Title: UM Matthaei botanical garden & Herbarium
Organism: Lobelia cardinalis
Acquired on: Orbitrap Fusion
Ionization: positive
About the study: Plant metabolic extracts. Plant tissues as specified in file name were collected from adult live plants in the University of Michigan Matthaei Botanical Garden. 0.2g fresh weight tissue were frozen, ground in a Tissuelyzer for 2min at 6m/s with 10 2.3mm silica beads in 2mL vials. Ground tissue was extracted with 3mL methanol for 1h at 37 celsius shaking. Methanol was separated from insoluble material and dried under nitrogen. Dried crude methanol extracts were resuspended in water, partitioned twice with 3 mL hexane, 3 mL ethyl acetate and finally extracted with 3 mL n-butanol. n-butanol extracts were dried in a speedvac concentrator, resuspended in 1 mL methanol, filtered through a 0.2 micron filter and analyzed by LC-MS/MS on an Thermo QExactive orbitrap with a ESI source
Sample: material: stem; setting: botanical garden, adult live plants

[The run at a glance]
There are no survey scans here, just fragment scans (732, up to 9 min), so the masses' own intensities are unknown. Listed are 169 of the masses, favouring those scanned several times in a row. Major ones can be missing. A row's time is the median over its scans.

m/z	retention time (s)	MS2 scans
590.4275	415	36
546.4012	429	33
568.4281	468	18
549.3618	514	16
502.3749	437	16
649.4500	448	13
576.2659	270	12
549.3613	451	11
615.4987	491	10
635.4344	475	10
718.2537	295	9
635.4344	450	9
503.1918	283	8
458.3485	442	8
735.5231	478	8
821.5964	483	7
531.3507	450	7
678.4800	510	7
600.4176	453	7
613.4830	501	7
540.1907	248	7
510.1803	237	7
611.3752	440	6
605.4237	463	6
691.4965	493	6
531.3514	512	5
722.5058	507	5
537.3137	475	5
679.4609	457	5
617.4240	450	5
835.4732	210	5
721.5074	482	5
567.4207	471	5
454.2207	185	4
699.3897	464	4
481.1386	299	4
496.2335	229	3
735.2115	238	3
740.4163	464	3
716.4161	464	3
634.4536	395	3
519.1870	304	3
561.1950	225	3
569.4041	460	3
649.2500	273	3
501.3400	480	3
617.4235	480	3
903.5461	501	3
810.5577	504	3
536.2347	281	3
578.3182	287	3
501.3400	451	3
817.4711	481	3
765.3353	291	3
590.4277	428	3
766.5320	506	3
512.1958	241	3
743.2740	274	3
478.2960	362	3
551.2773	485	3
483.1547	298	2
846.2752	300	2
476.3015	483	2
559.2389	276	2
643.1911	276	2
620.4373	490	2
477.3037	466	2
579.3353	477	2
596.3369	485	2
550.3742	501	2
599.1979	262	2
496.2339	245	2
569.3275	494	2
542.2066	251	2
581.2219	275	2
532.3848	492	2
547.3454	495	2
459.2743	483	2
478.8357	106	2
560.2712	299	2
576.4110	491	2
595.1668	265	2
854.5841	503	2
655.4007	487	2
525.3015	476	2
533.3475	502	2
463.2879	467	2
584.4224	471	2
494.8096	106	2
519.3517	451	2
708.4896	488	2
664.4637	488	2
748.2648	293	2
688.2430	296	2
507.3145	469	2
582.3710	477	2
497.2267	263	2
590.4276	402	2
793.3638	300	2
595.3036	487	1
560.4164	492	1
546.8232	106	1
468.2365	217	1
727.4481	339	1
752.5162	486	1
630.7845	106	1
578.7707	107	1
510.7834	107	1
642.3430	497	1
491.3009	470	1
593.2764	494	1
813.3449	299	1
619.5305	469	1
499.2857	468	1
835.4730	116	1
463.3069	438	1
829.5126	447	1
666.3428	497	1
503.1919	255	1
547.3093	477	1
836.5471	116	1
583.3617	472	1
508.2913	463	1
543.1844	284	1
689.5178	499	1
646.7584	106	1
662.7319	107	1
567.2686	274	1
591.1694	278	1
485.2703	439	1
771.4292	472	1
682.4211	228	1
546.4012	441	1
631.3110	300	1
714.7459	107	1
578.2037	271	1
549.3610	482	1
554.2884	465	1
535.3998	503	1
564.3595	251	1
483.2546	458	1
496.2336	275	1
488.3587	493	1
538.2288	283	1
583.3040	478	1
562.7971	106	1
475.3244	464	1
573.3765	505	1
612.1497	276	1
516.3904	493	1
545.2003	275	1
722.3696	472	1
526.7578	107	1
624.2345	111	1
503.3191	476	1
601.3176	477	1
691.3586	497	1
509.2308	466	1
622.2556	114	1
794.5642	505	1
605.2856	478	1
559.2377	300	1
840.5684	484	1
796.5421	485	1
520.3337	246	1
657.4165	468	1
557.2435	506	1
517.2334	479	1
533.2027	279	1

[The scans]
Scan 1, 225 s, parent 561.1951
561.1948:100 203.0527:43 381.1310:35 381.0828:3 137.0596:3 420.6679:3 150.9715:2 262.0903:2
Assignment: Mass differences fit C6H12O6 to 381.1310. [M+Na]+ of C26H34O12; probably Tanegoside (Not validated), COc1cc(C2OCC(C(OC3OC(CO)C(O)C(O)C3O)c3ccc(O)c(OC)c3)C2CO)ccc1O or a near isomer. Likely class: Lignan glycosides.
Ranked candidates for C26H34O12 [M+Na]+:
0.18 Tanegoside (Not validated), COc1cc(C2OCC(C(OC3OC(CO)C(O)C(O)C3O)c3ccc(O)c(OC)c3)C2CO)ccc1O
0.82 none of these

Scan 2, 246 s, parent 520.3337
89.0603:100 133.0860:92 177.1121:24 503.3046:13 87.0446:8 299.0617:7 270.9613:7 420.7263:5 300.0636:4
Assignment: Assigned ions: 177.1121 C8H17O4+, 133.0860 C6H13O3+, 89.0603 C4H9O2+. Tentative: undecaethylene glycol (C22H46O12, [M+NH4]+), OCCOCCOCCOCCOCCOCCOCCOCCOCCOCCOCCO, or a close isomer. (Organooxygen compounds)

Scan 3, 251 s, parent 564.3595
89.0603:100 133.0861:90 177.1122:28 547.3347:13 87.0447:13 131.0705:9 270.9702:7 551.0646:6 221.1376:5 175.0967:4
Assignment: Fragments: 177.1122 C8H17O4+, 133.0861 C6H13O3+, 89.0603 C4H9O2+. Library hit: dodecaethylene glycol; C24H50O13; [M+NH4]+; OCCOCCOCCOCCOCCOCCOCCOCCOCCOCCOCCOCCO. Compound class: Organooxygen compounds.

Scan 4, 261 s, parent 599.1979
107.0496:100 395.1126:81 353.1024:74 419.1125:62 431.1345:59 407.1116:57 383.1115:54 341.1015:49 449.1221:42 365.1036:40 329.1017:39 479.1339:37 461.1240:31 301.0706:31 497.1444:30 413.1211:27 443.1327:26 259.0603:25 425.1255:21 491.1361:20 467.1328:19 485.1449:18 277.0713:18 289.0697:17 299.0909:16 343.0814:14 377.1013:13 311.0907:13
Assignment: Likely Phloretin + C-Hex, C-Hex, O=C(CCc1ccc(O)cc1)c1c(O)c(C2OC(CO)C(O)C(O)C2O)c(O)c(C2OC(CO)C(O)C(O)C2O)c1O (C27H34O15, [M+H]+). Likely class: Linear 1,3-diarylpropanoids.
Ranked candidates for C27H34O15 [M+H]+:
0.75 Phloretin + C-Hex, C-Hex, O=C(CCc1ccc(O)cc1)c1c(O)c(C2OC(CO)C(O)C(O)C2O)c(O)c(C2OC(CO)C(O)C(O)C2O)c1O
0.04 O=C(CCc1cc(C2OC(CO)C(O)C(O)C2O)c(O)c(C2OC(CO)C(O)C(O)C2O)c1)c1c(O)cc(O)cc1O
0.21 none of these

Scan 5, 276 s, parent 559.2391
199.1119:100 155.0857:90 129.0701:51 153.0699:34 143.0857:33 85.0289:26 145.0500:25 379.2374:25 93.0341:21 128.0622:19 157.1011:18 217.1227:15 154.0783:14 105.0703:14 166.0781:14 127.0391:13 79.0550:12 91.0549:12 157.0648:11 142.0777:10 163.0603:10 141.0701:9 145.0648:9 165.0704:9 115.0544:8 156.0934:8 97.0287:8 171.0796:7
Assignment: Peaks explained: 199.1119 C14H15O+, 155.0857 C12H11+, 153.0699 C12H9+, 129.0701 C10H9+. [M+H]+ of C26H38O13; a weak lead is OCCCCC(C=CC#CC#CC=CCOC1OC(CO)C(O)C(O)C1O)OC1OC(CO)C(O)C(O)C1O or something close to it. Likely class: Fatty Acyls.

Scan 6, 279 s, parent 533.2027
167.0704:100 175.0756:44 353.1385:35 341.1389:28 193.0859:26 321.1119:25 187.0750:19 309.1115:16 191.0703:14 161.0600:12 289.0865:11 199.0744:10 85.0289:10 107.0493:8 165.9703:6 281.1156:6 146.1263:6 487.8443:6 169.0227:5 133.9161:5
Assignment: Mass differences fit C6H12O6 to 353.1385. Assigned product ions: 353.1385 C21H21O5+, 341.1389 C20H21O5+, 175.0756 C11H11O2+, 167.0704 C9H11O3+. [M+H-H2O]+ of C27H34O12; a weak lead is COc1cc(C2Oc3c(OC)cc(C=CCO)cc3C2COC2OC(CO)C(O)C(O)C2O)cc(OC)c1O or something close to it. Likely class: 2-arylbenzofuran flavonoids.

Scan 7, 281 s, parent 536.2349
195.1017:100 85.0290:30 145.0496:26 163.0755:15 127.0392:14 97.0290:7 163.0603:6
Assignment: [M+NH4]+ of C23H34O13; a weak lead is C=CCc1cc(OC)c(OC2OC(COC3OC(CO)C(O)C(O)C3O)C(O)C(O)C2O)c(OC)c1 or something close to it.
Ranked candidates for C23H34O13 [M+NH4]+:
0.23 C=CCc1cc(OC)c(OC2OC(COC3OC(CO)C(O)C(O)C3O)C(O)C(O)C2O)c(OC)c1
0.77 none of these

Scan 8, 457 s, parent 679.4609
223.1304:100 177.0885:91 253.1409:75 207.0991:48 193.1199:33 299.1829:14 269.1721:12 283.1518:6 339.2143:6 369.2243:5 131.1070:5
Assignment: Likely PPG (11), CC(O)COC(C)COC(C)COC(C)COC(C)COC(C)COC(C)COC(C)COC(C)COC(C)COC(C)CO (C33H68O12, [M+Na]+). Likely class: Organooxygen compounds. This ion alone may not settle the call.

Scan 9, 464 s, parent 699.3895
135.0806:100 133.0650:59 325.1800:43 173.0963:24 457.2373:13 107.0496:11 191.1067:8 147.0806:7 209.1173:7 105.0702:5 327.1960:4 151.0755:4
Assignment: Peaks explained: 325.1800 C21H25O3+, 135.0806 C9H11O+, 133.0650 C9H9O+. [M+H]+ of C43H54O8; a weak lead is CCCCOCC(O)COc1ccc(C(C)(C)c2ccc(OCC(O)COc3ccc(C(C)(C)c4ccc(OCC5CO5)cc4)cc3)cc2)cc1 or something close to it. Likely class: Benzene and substituted derivatives.
Ranked candidates for C43H54O8 [M+H]+:
0.40 CCCCOCC(O)COc1ccc(C(C)(C)c2ccc(OCC(O)COc3ccc(C(C)(C)c4ccc(OCC5CO5)cc4)cc3)cc2)cc1
0.12 CC(C)COCC(O)COc1ccc(C(C)(C)c2ccc(OCC(O)COc3ccc(C(C)(C)c4ccc(OCC5CO5)cc4)cc3)cc2)cc1
0.48 none of these

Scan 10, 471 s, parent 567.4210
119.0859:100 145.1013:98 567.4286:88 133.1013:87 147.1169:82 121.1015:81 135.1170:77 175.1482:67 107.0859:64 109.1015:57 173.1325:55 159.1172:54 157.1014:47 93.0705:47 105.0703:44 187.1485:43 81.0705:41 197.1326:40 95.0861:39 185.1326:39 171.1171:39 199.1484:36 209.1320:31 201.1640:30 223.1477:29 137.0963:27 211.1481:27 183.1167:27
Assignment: Fragment formulas: 147.1169 C11H15+, 145.1013 C11H13+, 135.1170 C10H15+, 133.1013 C10H13+, 121.1015 C9H13+, 119.0859 C9H11+. [M+H]+ of C40H54O2. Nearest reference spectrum Diatoxanthin, CC(C#CC1=C(C)CC(O)CC1(C)C)=CC=CC(C)=CC=CC=C(C)C=CC=C(C)C=CC1=C(C)CC(O)CC1(C)C; the fit is partial, so an isomer is as likely.

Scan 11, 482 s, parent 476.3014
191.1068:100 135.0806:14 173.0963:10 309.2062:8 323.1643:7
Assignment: Likely CCCCOCCOCC(O)COc1ccc(C(C)(C)c2ccc(OCC3CO3)cc2)cc1 (C27H38O6, [M+NH4]+). Likely class: Benzene and substituted derivatives.
Ranked candidates for C27H38O6 [M+NH4]+:
0.78 CCCCOCCOCC(O)COc1ccc(C(C)(C)c2ccc(OCC3CO3)cc2)cc1
0.22 none of these

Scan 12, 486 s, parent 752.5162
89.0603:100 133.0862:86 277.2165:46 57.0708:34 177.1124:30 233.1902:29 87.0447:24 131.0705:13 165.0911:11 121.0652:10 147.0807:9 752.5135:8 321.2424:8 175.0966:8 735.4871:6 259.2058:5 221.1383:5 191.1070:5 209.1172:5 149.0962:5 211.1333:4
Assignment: Likely CC(C)(C)CC(C)(C)c1ccc(OCCOCCOCCOCCOCCOCCOCCOCCOCCOCCOCCOCCO)cc1 (C38H70O13, [M+NH4]+).
Ranked candidates for C38H70O13 [M+NH4]+:
0.74 CC(C)(C)CC(C)(C)c1ccc(OCCOCCOCCOCCOCCOCCOCCOCCOCCOCCOCCOCCO)cc1
0.04 CCCCCCCCc1ccc(OCCOCCOCCOCCOCCOCCOCCOCCOCCOCCOCCOCCO)cc1
0.22 none of these

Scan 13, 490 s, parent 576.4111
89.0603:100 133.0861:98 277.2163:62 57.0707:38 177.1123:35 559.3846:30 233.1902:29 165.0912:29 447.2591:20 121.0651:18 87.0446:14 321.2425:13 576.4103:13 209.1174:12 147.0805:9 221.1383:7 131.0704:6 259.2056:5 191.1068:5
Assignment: Mass differences fit NH3 to 559.3846. [M+NH4]+ of C30H54O9; best candidate, uncertain: Anapoe-X-114, CC(C)(C)CC(C)(C)c1ccc(OCCOCCOCCOCCOCCOCCOCCOCCO)cc1.
Ranked candidates for C30H54O9 [M+NH4]+:
0.54 Anapoe-X-114, CC(C)(C)CC(C)(C)c1ccc(OCCOCCOCCOCCOCCOCCOCCOCCO)cc1
0.11 CCCCCCCCc1ccc(OCCOCCOCCOCCOCCOCCOCCOCCO)cc1
0.35 none of these

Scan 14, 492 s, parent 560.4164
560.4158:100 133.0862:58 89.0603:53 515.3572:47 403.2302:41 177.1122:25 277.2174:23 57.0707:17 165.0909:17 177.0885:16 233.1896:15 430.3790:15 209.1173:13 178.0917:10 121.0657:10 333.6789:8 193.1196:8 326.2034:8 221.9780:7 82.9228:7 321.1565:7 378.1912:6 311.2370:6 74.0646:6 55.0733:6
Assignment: Mass differences fit C2H7N to 515.3572. Assigned product ions: 515.3572 C28H51O8+, 277.2174 C18H29O2+. [M+NH4]+ of C30H54O8; best candidate, uncertain: CCOCCOCCOCCOCCOCCOCCOCCOc1ccc(C(C)(C)CC(C)(C)C)cc1.
Ranked candidates for C30H54O8 [M+NH4]+:
0.52 CCOCCOCCOCCOCCOCCOCCOCCOc1ccc(C(C)(C)CC(C)(C)C)cc1
0.48 none of these

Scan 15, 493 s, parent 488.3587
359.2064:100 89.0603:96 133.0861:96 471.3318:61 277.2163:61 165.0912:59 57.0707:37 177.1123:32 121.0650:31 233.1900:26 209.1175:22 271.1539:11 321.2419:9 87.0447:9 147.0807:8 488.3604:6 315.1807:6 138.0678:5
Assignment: Mass differences fit NH3 to 471.3318. Fragment formulas: 471.3318 C26H47O7+, 359.2064 C18H31O7+, 233.1900 C16H25O+, 165.0912 C10H13O2+, 121.0650 C8H9O+, 57.0707 C4H9+. Likely CC(C)(C)CC(C)(C)c1ccc(OCCOCCOCCOCCOCCOCCO)cc1 (C26H46O7, [M+NH4]+). Likely class: Benzene and substituted derivatives.
Ranked candidates for C26H46O7 [M+NH4]+:
0.78 CC(C)(C)CC(C)(C)c1ccc(OCCOCCOCCOCCOCCOCCO)cc1
0.22 none of these

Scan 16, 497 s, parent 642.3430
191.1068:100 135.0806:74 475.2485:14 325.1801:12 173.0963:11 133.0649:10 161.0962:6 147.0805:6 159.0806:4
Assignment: Likely CC(C)(c1ccc(OCC(O)COc2ccc(C(C)(C)c3ccc(OCC4CO4)cc3)cc2)cc1)c1ccc(OCC2CO2)cc1 (C39H44O7, [M+NH4]+). Likely class: Benzene and substituted derivatives.
Ranked candidates for C39H44O7 [M+NH4]+:
0.70 CC(C)(c1ccc(OCC(O)COc2ccc(C(C)(C)c3ccc(OCC4CO4)cc3)cc2)cc1)c1ccc(OCC2CO2)cc1
0.30 none of these

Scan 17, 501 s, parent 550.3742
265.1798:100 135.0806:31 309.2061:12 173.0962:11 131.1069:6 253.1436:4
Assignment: [M+NH4]+ of C31H48O7; best candidate, uncertain: CCCCOCCOCC(O)COc1ccc(C(C)(C)c2ccc(OCC(O)COCCCC)cc2)cc1. Likely class: Benzene and substituted derivatives.
Ranked candidates for C31H48O7 [M+NH4]+:
0.65 CCCCOCCOCC(O)COc1ccc(C(C)(C)c2ccc(OCC(O)COCCCC)cc2)cc1
0.03 CC(C)COCCOCC(O)COc1ccc(C(C)(C)c2ccc(OCC(O)COCC(C)C)cc2)cc1 (in silico)
0.32 none of these

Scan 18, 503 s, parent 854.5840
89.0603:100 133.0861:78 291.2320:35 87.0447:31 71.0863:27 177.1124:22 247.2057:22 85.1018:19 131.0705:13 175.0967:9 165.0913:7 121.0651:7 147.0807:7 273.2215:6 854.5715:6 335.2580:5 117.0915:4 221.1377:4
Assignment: Assigned ions: 291.2320 C19H31O2+, 133.0861 C6H13O3+, 89.0603 C4H9O2+. [M+NH4]+ of C43H80O15; a weak lead is CCCCCCCCCc1ccc(OCCOCCOCCOCCOCCOCCOCCOCCOCCOCCOCCOCCOCCOCCO)cc1 or something close to it. Likely class: Phenol ethers.
Ranked candidates for C43H80O15 [M+NH4]+:
0.33 CCCCCCCCCc1ccc(OCCOCCOCCOCCOCCOCCOCCOCCOCCOCCOCCOCCOCCOCCO)cc1
0.06 CCC(C)CCC(CC)c1ccc(OCCOCCOCCOCCOCCOCCOCCOCCOCCOCCOCCOCCOCCOCCO)cc1
0.04 CCCCCCC(C)(C)c1ccc(OCCOCCOCCOCCOCCOCCOCCOCCOCCOCCOCCOCCOCCOCCO)cc1
0.57 none of these

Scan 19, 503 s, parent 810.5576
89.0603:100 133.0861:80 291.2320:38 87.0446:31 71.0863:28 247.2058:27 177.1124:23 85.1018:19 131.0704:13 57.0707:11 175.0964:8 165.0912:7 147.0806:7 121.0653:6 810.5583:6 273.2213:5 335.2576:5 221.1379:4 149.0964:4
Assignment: Peaks explained: 133.0861 C6H13O3+, 89.0603 C4H9O2+. [M+NH4]+ of C41H76O14; a weak lead is CCCCCCCCCc1ccc(OCCOCCOCCOCCOCCOCCOCCOCCOCCOCCOCCOCCOCCO)cc1 or something close to it.
Ranked candidates for C41H76O14 [M+NH4]+:
0.23 CCCCCCCCCc1ccc(OCCOCCOCCOCCOCCOCCOCCOCCOCCOCCOCCOCCOCCO)cc1
0.05 CCCCCCC(C)(C)c1ccc(OCCOCCOCCOCCOCCOCCOCCOCCOCCOCCOCCOCCOCCO)cc1
0.05 CCC(C)CCC(CC)c1ccc(OCCOCCOCCOCCOCCOCCOCCOCCOCCOCCOCCOCCOCCO)cc1
0.03 CCCCCC(C)(CC)c1ccc(OCCOCCOCCOCCOCCOCCOCCOCCOCCOCCOCCOCCOCCO)cc1
0.64 none of these

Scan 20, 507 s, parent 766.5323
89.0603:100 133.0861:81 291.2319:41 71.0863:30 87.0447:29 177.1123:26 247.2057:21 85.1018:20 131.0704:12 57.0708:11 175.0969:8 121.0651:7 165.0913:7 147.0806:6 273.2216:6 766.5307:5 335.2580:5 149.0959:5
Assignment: [M+NH4]+ of C39H72O13; a weak lead is CCCCCCCCCc1ccc(OCCOCCOCCOCCOCCOCCOCCOCCOCCOCCOCCOCCO)cc1 or something close to it.
Ranked candidates for C39H72O13 [M+NH4]+:
0.33 CCCCCCCCCc1ccc(OCCOCCOCCOCCOCCOCCOCCOCCOCCOCCOCCOCCO)cc1
0.04 CCCCCCC(C)(C)c1ccc(OCCOCCOCCOCCOCCOCCOCCOCCOCCOCCOCCOCCO)cc1
0.63 none of these

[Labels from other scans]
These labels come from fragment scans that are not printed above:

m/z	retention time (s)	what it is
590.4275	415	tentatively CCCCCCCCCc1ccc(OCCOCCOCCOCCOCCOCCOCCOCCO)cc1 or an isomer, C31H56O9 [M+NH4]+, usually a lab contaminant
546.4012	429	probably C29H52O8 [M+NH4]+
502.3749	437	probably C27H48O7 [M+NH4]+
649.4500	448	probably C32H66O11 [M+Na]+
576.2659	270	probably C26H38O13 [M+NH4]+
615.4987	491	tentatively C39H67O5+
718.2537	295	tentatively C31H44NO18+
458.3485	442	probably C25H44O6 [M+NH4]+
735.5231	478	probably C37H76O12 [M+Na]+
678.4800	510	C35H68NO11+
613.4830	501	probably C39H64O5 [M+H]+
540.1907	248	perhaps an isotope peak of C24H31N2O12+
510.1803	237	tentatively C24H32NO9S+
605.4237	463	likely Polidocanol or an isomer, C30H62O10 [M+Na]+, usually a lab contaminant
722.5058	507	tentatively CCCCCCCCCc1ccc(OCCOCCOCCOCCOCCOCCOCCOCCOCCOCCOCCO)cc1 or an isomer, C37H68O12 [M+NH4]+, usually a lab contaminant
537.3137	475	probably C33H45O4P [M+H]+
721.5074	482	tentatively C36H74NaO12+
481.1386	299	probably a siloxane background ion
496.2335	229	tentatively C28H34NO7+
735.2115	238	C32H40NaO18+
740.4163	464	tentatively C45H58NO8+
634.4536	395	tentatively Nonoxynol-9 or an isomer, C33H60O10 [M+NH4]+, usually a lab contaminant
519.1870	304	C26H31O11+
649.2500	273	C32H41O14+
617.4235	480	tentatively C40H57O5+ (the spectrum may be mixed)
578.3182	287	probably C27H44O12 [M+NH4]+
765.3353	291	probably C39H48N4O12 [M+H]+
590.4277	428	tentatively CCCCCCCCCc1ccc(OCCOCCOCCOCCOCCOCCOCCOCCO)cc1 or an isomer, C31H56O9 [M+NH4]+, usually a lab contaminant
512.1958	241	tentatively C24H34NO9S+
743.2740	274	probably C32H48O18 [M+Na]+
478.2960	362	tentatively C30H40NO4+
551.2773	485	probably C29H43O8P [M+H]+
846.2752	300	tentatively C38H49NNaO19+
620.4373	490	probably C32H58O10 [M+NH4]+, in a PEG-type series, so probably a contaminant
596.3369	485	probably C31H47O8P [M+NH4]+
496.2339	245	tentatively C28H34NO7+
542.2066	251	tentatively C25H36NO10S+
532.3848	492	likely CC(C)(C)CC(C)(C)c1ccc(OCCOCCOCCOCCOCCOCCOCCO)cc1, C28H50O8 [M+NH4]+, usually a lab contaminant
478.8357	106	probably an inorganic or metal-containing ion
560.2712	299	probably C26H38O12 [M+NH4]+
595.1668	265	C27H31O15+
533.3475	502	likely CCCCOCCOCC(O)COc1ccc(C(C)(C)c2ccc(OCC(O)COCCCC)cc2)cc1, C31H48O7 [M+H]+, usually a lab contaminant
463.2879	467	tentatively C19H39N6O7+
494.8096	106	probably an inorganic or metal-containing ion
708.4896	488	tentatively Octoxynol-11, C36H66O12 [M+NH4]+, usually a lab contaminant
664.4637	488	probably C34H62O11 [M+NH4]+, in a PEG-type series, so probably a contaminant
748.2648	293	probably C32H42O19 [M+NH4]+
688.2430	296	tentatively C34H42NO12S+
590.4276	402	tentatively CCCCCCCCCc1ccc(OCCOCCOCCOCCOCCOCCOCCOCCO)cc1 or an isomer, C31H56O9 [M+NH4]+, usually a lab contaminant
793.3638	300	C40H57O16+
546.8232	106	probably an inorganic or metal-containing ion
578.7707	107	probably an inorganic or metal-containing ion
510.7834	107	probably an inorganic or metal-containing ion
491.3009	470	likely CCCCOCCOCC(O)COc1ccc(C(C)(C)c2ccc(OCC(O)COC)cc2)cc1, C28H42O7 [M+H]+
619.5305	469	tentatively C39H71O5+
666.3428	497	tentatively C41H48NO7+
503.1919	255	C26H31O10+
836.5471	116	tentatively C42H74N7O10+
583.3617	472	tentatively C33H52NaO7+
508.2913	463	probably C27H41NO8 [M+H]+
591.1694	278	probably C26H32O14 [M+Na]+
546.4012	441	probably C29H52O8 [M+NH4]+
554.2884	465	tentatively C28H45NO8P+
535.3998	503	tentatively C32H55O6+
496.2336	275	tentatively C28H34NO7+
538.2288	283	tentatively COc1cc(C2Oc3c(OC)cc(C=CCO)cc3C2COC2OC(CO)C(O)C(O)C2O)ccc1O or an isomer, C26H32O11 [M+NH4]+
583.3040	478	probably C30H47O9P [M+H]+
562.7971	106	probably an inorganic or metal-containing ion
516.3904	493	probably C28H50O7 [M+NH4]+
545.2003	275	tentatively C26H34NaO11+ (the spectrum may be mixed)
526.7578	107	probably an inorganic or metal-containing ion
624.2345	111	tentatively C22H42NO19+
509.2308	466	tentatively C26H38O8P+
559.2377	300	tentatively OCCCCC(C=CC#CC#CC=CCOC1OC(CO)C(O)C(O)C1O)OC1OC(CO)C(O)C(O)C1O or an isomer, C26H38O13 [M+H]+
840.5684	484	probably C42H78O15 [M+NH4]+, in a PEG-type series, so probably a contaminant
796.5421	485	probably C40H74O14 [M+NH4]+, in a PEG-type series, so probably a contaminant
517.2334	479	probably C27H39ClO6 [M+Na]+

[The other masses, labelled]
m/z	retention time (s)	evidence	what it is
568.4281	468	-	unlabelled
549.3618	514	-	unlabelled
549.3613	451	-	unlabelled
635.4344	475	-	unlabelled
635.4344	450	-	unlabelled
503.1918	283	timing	probably [M+H-H2O]+ of the molecule that gives 538.2288 (C26H32O11)
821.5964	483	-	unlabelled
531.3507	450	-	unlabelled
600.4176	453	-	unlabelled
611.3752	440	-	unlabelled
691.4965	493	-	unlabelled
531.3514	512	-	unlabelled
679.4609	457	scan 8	likely PPG (11), C33H68O12 [M+Na]+, usually a lab contaminant
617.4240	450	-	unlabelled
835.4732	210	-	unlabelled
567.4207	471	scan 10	tentatively Diatoxanthin or an isomer, C40H54O2 [M+H]+
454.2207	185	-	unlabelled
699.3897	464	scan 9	tentatively CCCCOCC(O)COc1ccc(C(C)(C)c2ccc(OCC(O)COc3ccc(C(C)(C)c4ccc(OCC5CO5)cc4)cc3)cc2)cc1 or an isomer, C43H54O8 [M+H]+
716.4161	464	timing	probably [M+NH4]+ of the molecule that gives 699.3897 (C43H54O8)
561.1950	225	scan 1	likely Tanegoside (Not validated) or an isomer, C26H34O12 [M+Na]+
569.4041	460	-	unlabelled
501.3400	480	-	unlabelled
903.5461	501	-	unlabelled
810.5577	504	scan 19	tentatively CCCCCCCCCc1ccc(OCCOCCOCCOCCOCCOCCOCCOCCOCCOCCOCCOCCOCCO)cc1 or an isomer, C41H76O14 [M+NH4]+, usually a lab contaminant
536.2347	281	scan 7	tentatively C=CCc1cc(OC)c(OC2OC(COC3OC(CO)C(O)C(O)C3O)C(O)C(O)C2O)c(OC)c1 or an isomer, C23H34O13 [M+NH4]+
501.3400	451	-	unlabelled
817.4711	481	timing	probably [M+K]+ of the molecule that gives 796.5421 (C40H74O14), in a PEG-type series, so probably a contaminant
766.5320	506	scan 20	tentatively CCCCCCCCCc1ccc(OCCOCCOCCOCCOCCOCCOCCOCCOCCOCCOCCOCCO)cc1 or an isomer, C39H72O13 [M+NH4]+, usually a lab contaminant
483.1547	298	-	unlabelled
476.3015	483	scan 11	likely CCCCOCCOCC(O)COc1ccc(C(C)(C)c2ccc(OCC3CO3)cc2)cc1, C27H38O6 [M+NH4]+, usually a lab contaminant
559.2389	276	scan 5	tentatively OCCCCC(C=CC#CC#CC=CCOC1OC(CO)C(O)C(O)C1O)OC1OC(CO)C(O)C(O)C1O or an isomer, C26H38O13 [M+H]+
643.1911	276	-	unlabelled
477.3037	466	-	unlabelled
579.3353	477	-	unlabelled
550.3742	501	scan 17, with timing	probably [M+NH4]+ of the molecule that gives 533.3475 (C31H48O7), usually a lab contaminant
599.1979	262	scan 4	likely Phloretin + C-Hex, C-Hex, C27H34O15 [M+H]+
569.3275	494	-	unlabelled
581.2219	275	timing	probably [M+Na]+ of the molecule that gives 559.2389 (C26H38O13)
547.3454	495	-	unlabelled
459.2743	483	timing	probably [M+H]+ of the molecule that gives 476.3015 (C27H38O6), usually a lab contaminant
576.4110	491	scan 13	tentatively Anapoe-X-114, C30H54O9 [M+NH4]+, usually a lab contaminant
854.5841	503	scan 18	tentatively CCCCCCCCCc1ccc(OCCOCCOCCOCCOCCOCCOCCOCCOCCOCCOCCOCCOCCOCCO)cc1 or an isomer, C43H80O15 [M+NH4]+, usually a lab contaminant
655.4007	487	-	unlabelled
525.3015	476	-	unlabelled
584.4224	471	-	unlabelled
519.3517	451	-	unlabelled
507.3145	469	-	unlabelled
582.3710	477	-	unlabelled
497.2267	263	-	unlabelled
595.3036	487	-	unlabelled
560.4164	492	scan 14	tentatively CCOCCOCCOCCOCCOCCOCCOCCOc1ccc(C(C)(C)CC(C)(C)C)cc1, C30H54O8 [M+NH4]+, usually a lab contaminant
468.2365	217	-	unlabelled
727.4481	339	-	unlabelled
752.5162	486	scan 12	likely CC(C)(C)CC(C)(C)c1ccc(OCCOCCOCCOCCOCCOCCOCCOCCOCCOCCOCCOCCO)cc1, C38H70O13 [M+NH4]+, usually a lab contaminant
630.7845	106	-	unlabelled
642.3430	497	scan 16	likely CC(C)(c1ccc(OCC(O)COc2ccc(C(C)(C)c3ccc(OCC4CO4)cc3)cc2)cc1)c1ccc(OCC2CO2)cc1, C39H44O7 [M+NH4]+, usually a lab contaminant
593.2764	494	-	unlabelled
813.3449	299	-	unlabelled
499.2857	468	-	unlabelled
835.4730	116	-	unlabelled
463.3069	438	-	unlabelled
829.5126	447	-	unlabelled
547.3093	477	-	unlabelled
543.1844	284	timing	probably [M+Na]+ of the molecule that gives 538.2288 (C26H32O11)
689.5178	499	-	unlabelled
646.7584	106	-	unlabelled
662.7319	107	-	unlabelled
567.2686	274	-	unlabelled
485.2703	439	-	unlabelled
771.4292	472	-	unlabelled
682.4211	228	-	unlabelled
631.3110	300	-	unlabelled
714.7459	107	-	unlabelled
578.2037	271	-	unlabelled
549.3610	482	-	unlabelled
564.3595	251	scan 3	putatively dodecaethylene glycol, C24H50O13 [M+NH4]+, usually a lab contaminant
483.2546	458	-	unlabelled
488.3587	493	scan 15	likely CC(C)(C)CC(C)(C)c1ccc(OCCOCCOCCOCCOCCOCCO)cc1, C26H46O7 [M+NH4]+, usually a lab contaminant
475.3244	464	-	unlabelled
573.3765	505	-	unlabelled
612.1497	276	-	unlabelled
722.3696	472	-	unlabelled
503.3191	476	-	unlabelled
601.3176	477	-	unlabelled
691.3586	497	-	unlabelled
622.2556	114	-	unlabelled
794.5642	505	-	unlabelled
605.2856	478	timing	probably [M+Na]+ of the molecule that gives 583.3040 (C30H47O9P)
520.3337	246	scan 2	tentatively undecaethylene glycol or an isomer, C22H46O12 [M+NH4]+, usually a lab contaminant
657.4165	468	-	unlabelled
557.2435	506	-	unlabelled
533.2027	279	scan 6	tentatively COc1cc(C2Oc3c(OC)cc(C=CCO)cc3C2COC2OC(CO)C(O)C(O)C2O)cc(OC)c1O or an isomer, C27H34O12 [M+H-H2O]+

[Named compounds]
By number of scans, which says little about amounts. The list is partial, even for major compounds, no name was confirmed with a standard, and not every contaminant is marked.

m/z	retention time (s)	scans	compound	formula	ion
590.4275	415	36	tentatively CCCCCCCCCc1ccc(OCCOCCOCCOCCOCCOCCOCCOCCO)cc1 or an isomer, usually a lab contaminant	C31H56O9	[M+NH4]+
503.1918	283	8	tentatively COc1cc(C2Oc3c(OC)cc(C=CCO)cc3C2COC2OC(CO)C(O)C(O)C2O)ccc1O or an isomer	C26H32O11	probably [M+H-H2O]+
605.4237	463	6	likely Polidocanol or an isomer, usually a lab contaminant	C30H62O10	[M+Na]+
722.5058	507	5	tentatively CCCCCCCCCc1ccc(OCCOCCOCCOCCOCCOCCOCCOCCOCCOCCOCCO)cc1 or an isomer, usually a lab contaminant	C37H68O12	[M+NH4]+
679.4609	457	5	likely PPG (11), usually a lab contaminant	C33H68O12	[M+Na]+
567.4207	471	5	tentatively Diatoxanthin or an isomer	C40H54O2	[M+H]+
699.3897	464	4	tentatively CCCCOCC(O)COc1ccc(C(C)(C)c2ccc(OCC(O)COc3ccc(C(C)(C)c4ccc(OCC5CO5)cc4)cc3)cc2)cc1 or an isomer	C43H54O8	[M+H]+
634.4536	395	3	tentatively Nonoxynol-9 or an isomer, usually a lab contaminant	C33H60O10	[M+NH4]+
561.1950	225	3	likely Tanegoside (Not validated) or an isomer	C26H34O12	[M+Na]+
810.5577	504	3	tentatively CCCCCCCCCc1ccc(OCCOCCOCCOCCOCCOCCOCCOCCOCCOCCOCCOCCOCCO)cc1 or an isomer, usually a lab contaminant	C41H76O14	[M+NH4]+
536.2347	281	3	tentatively C=CCc1cc(OC)c(OC2OC(COC3OC(CO)C(O)C(O)C3O)C(O)C(O)C2O)c(OC)c1 or an isomer	C23H34O13	[M+NH4]+
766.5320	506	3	tentatively CCCCCCCCCc1ccc(OCCOCCOCCOCCOCCOCCOCCOCCOCCOCCOCCOCCO)cc1 or an isomer, usually a lab contaminant	C39H72O13	[M+NH4]+
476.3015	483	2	likely CCCCOCCOCC(O)COc1ccc(C(C)(C)c2ccc(OCC3CO3)cc2)cc1, usually a lab contaminant	C27H38O6	[M+NH4]+
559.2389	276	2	tentatively OCCCCC(C=CC#CC#CC=CCOC1OC(CO)C(O)C(O)C1O)OC1OC(CO)C(O)C(O)C1O or an isomer	C26H38O13	[M+H]+
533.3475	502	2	likely CCCCOCCOCC(O)COc1ccc(C(C)(C)c2ccc(OCC(O)COCCCC)cc2)cc1, usually a lab contaminant	C31H48O7	[M+H]+
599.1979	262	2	likely Phloretin + C-Hex, C-Hex	C27H34O15	[M+H]+
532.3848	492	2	likely CC(C)(C)CC(C)(C)c1ccc(OCCOCCOCCOCCOCCOCCOCCO)cc1, usually a lab contaminant	C28H50O8	[M+NH4]+
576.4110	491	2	tentatively Anapoe-X-114, usually a lab contaminant	C30H54O9	[M+NH4]+
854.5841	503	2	tentatively CCCCCCCCCc1ccc(OCCOCCOCCOCCOCCOCCOCCOCCOCCOCCOCCOCCOCCOCCO)cc1 or an isomer, usually a lab contaminant	C43H80O15	[M+NH4]+
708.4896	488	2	tentatively Octoxynol-11, usually a lab contaminant	C36H66O12	[M+NH4]+
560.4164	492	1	tentatively CCOCCOCCOCCOCCOCCOCCOCCOc1ccc(C(C)(C)CC(C)(C)C)cc1, usually a lab contaminant	C30H54O8	[M+NH4]+
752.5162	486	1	likely CC(C)(C)CC(C)(C)c1ccc(OCCOCCOCCOCCOCCOCCOCCOCCOCCOCCOCCOCCO)cc1, usually a lab contaminant	C38H70O13	[M+NH4]+
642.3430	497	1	likely CC(C)(c1ccc(OCC(O)COc2ccc(C(C)(C)c3ccc(OCC4CO4)cc3)cc2)cc1)c1ccc(OCC2CO2)cc1, usually a lab contaminant	C39H44O7	[M+NH4]+
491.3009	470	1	likely CCCCOCCOCC(O)COc1ccc(C(C)(C)c2ccc(OCC(O)COC)cc2)cc1	C28H42O7	[M+H]+
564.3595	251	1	putatively dodecaethylene glycol, usually a lab contaminant	C24H50O13	[M+NH4]+
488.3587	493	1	likely CC(C)(C)CC(C)(C)c1ccc(OCCOCCOCCOCCOCCOCCO)cc1, usually a lab contaminant	C26H46O7	[M+NH4]+
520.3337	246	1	tentatively undecaethylene glycol or an isomer, usually a lab contaminant	C22H46O12	[M+NH4]+
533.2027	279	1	tentatively COc1cc(C2Oc3c(OC)cc(C=CCO)cc3C2COC2OC(CO)C(O)C(O)C2O)cc(OC)c1O or an isomer	C27H34O12	[M+H-H2O]+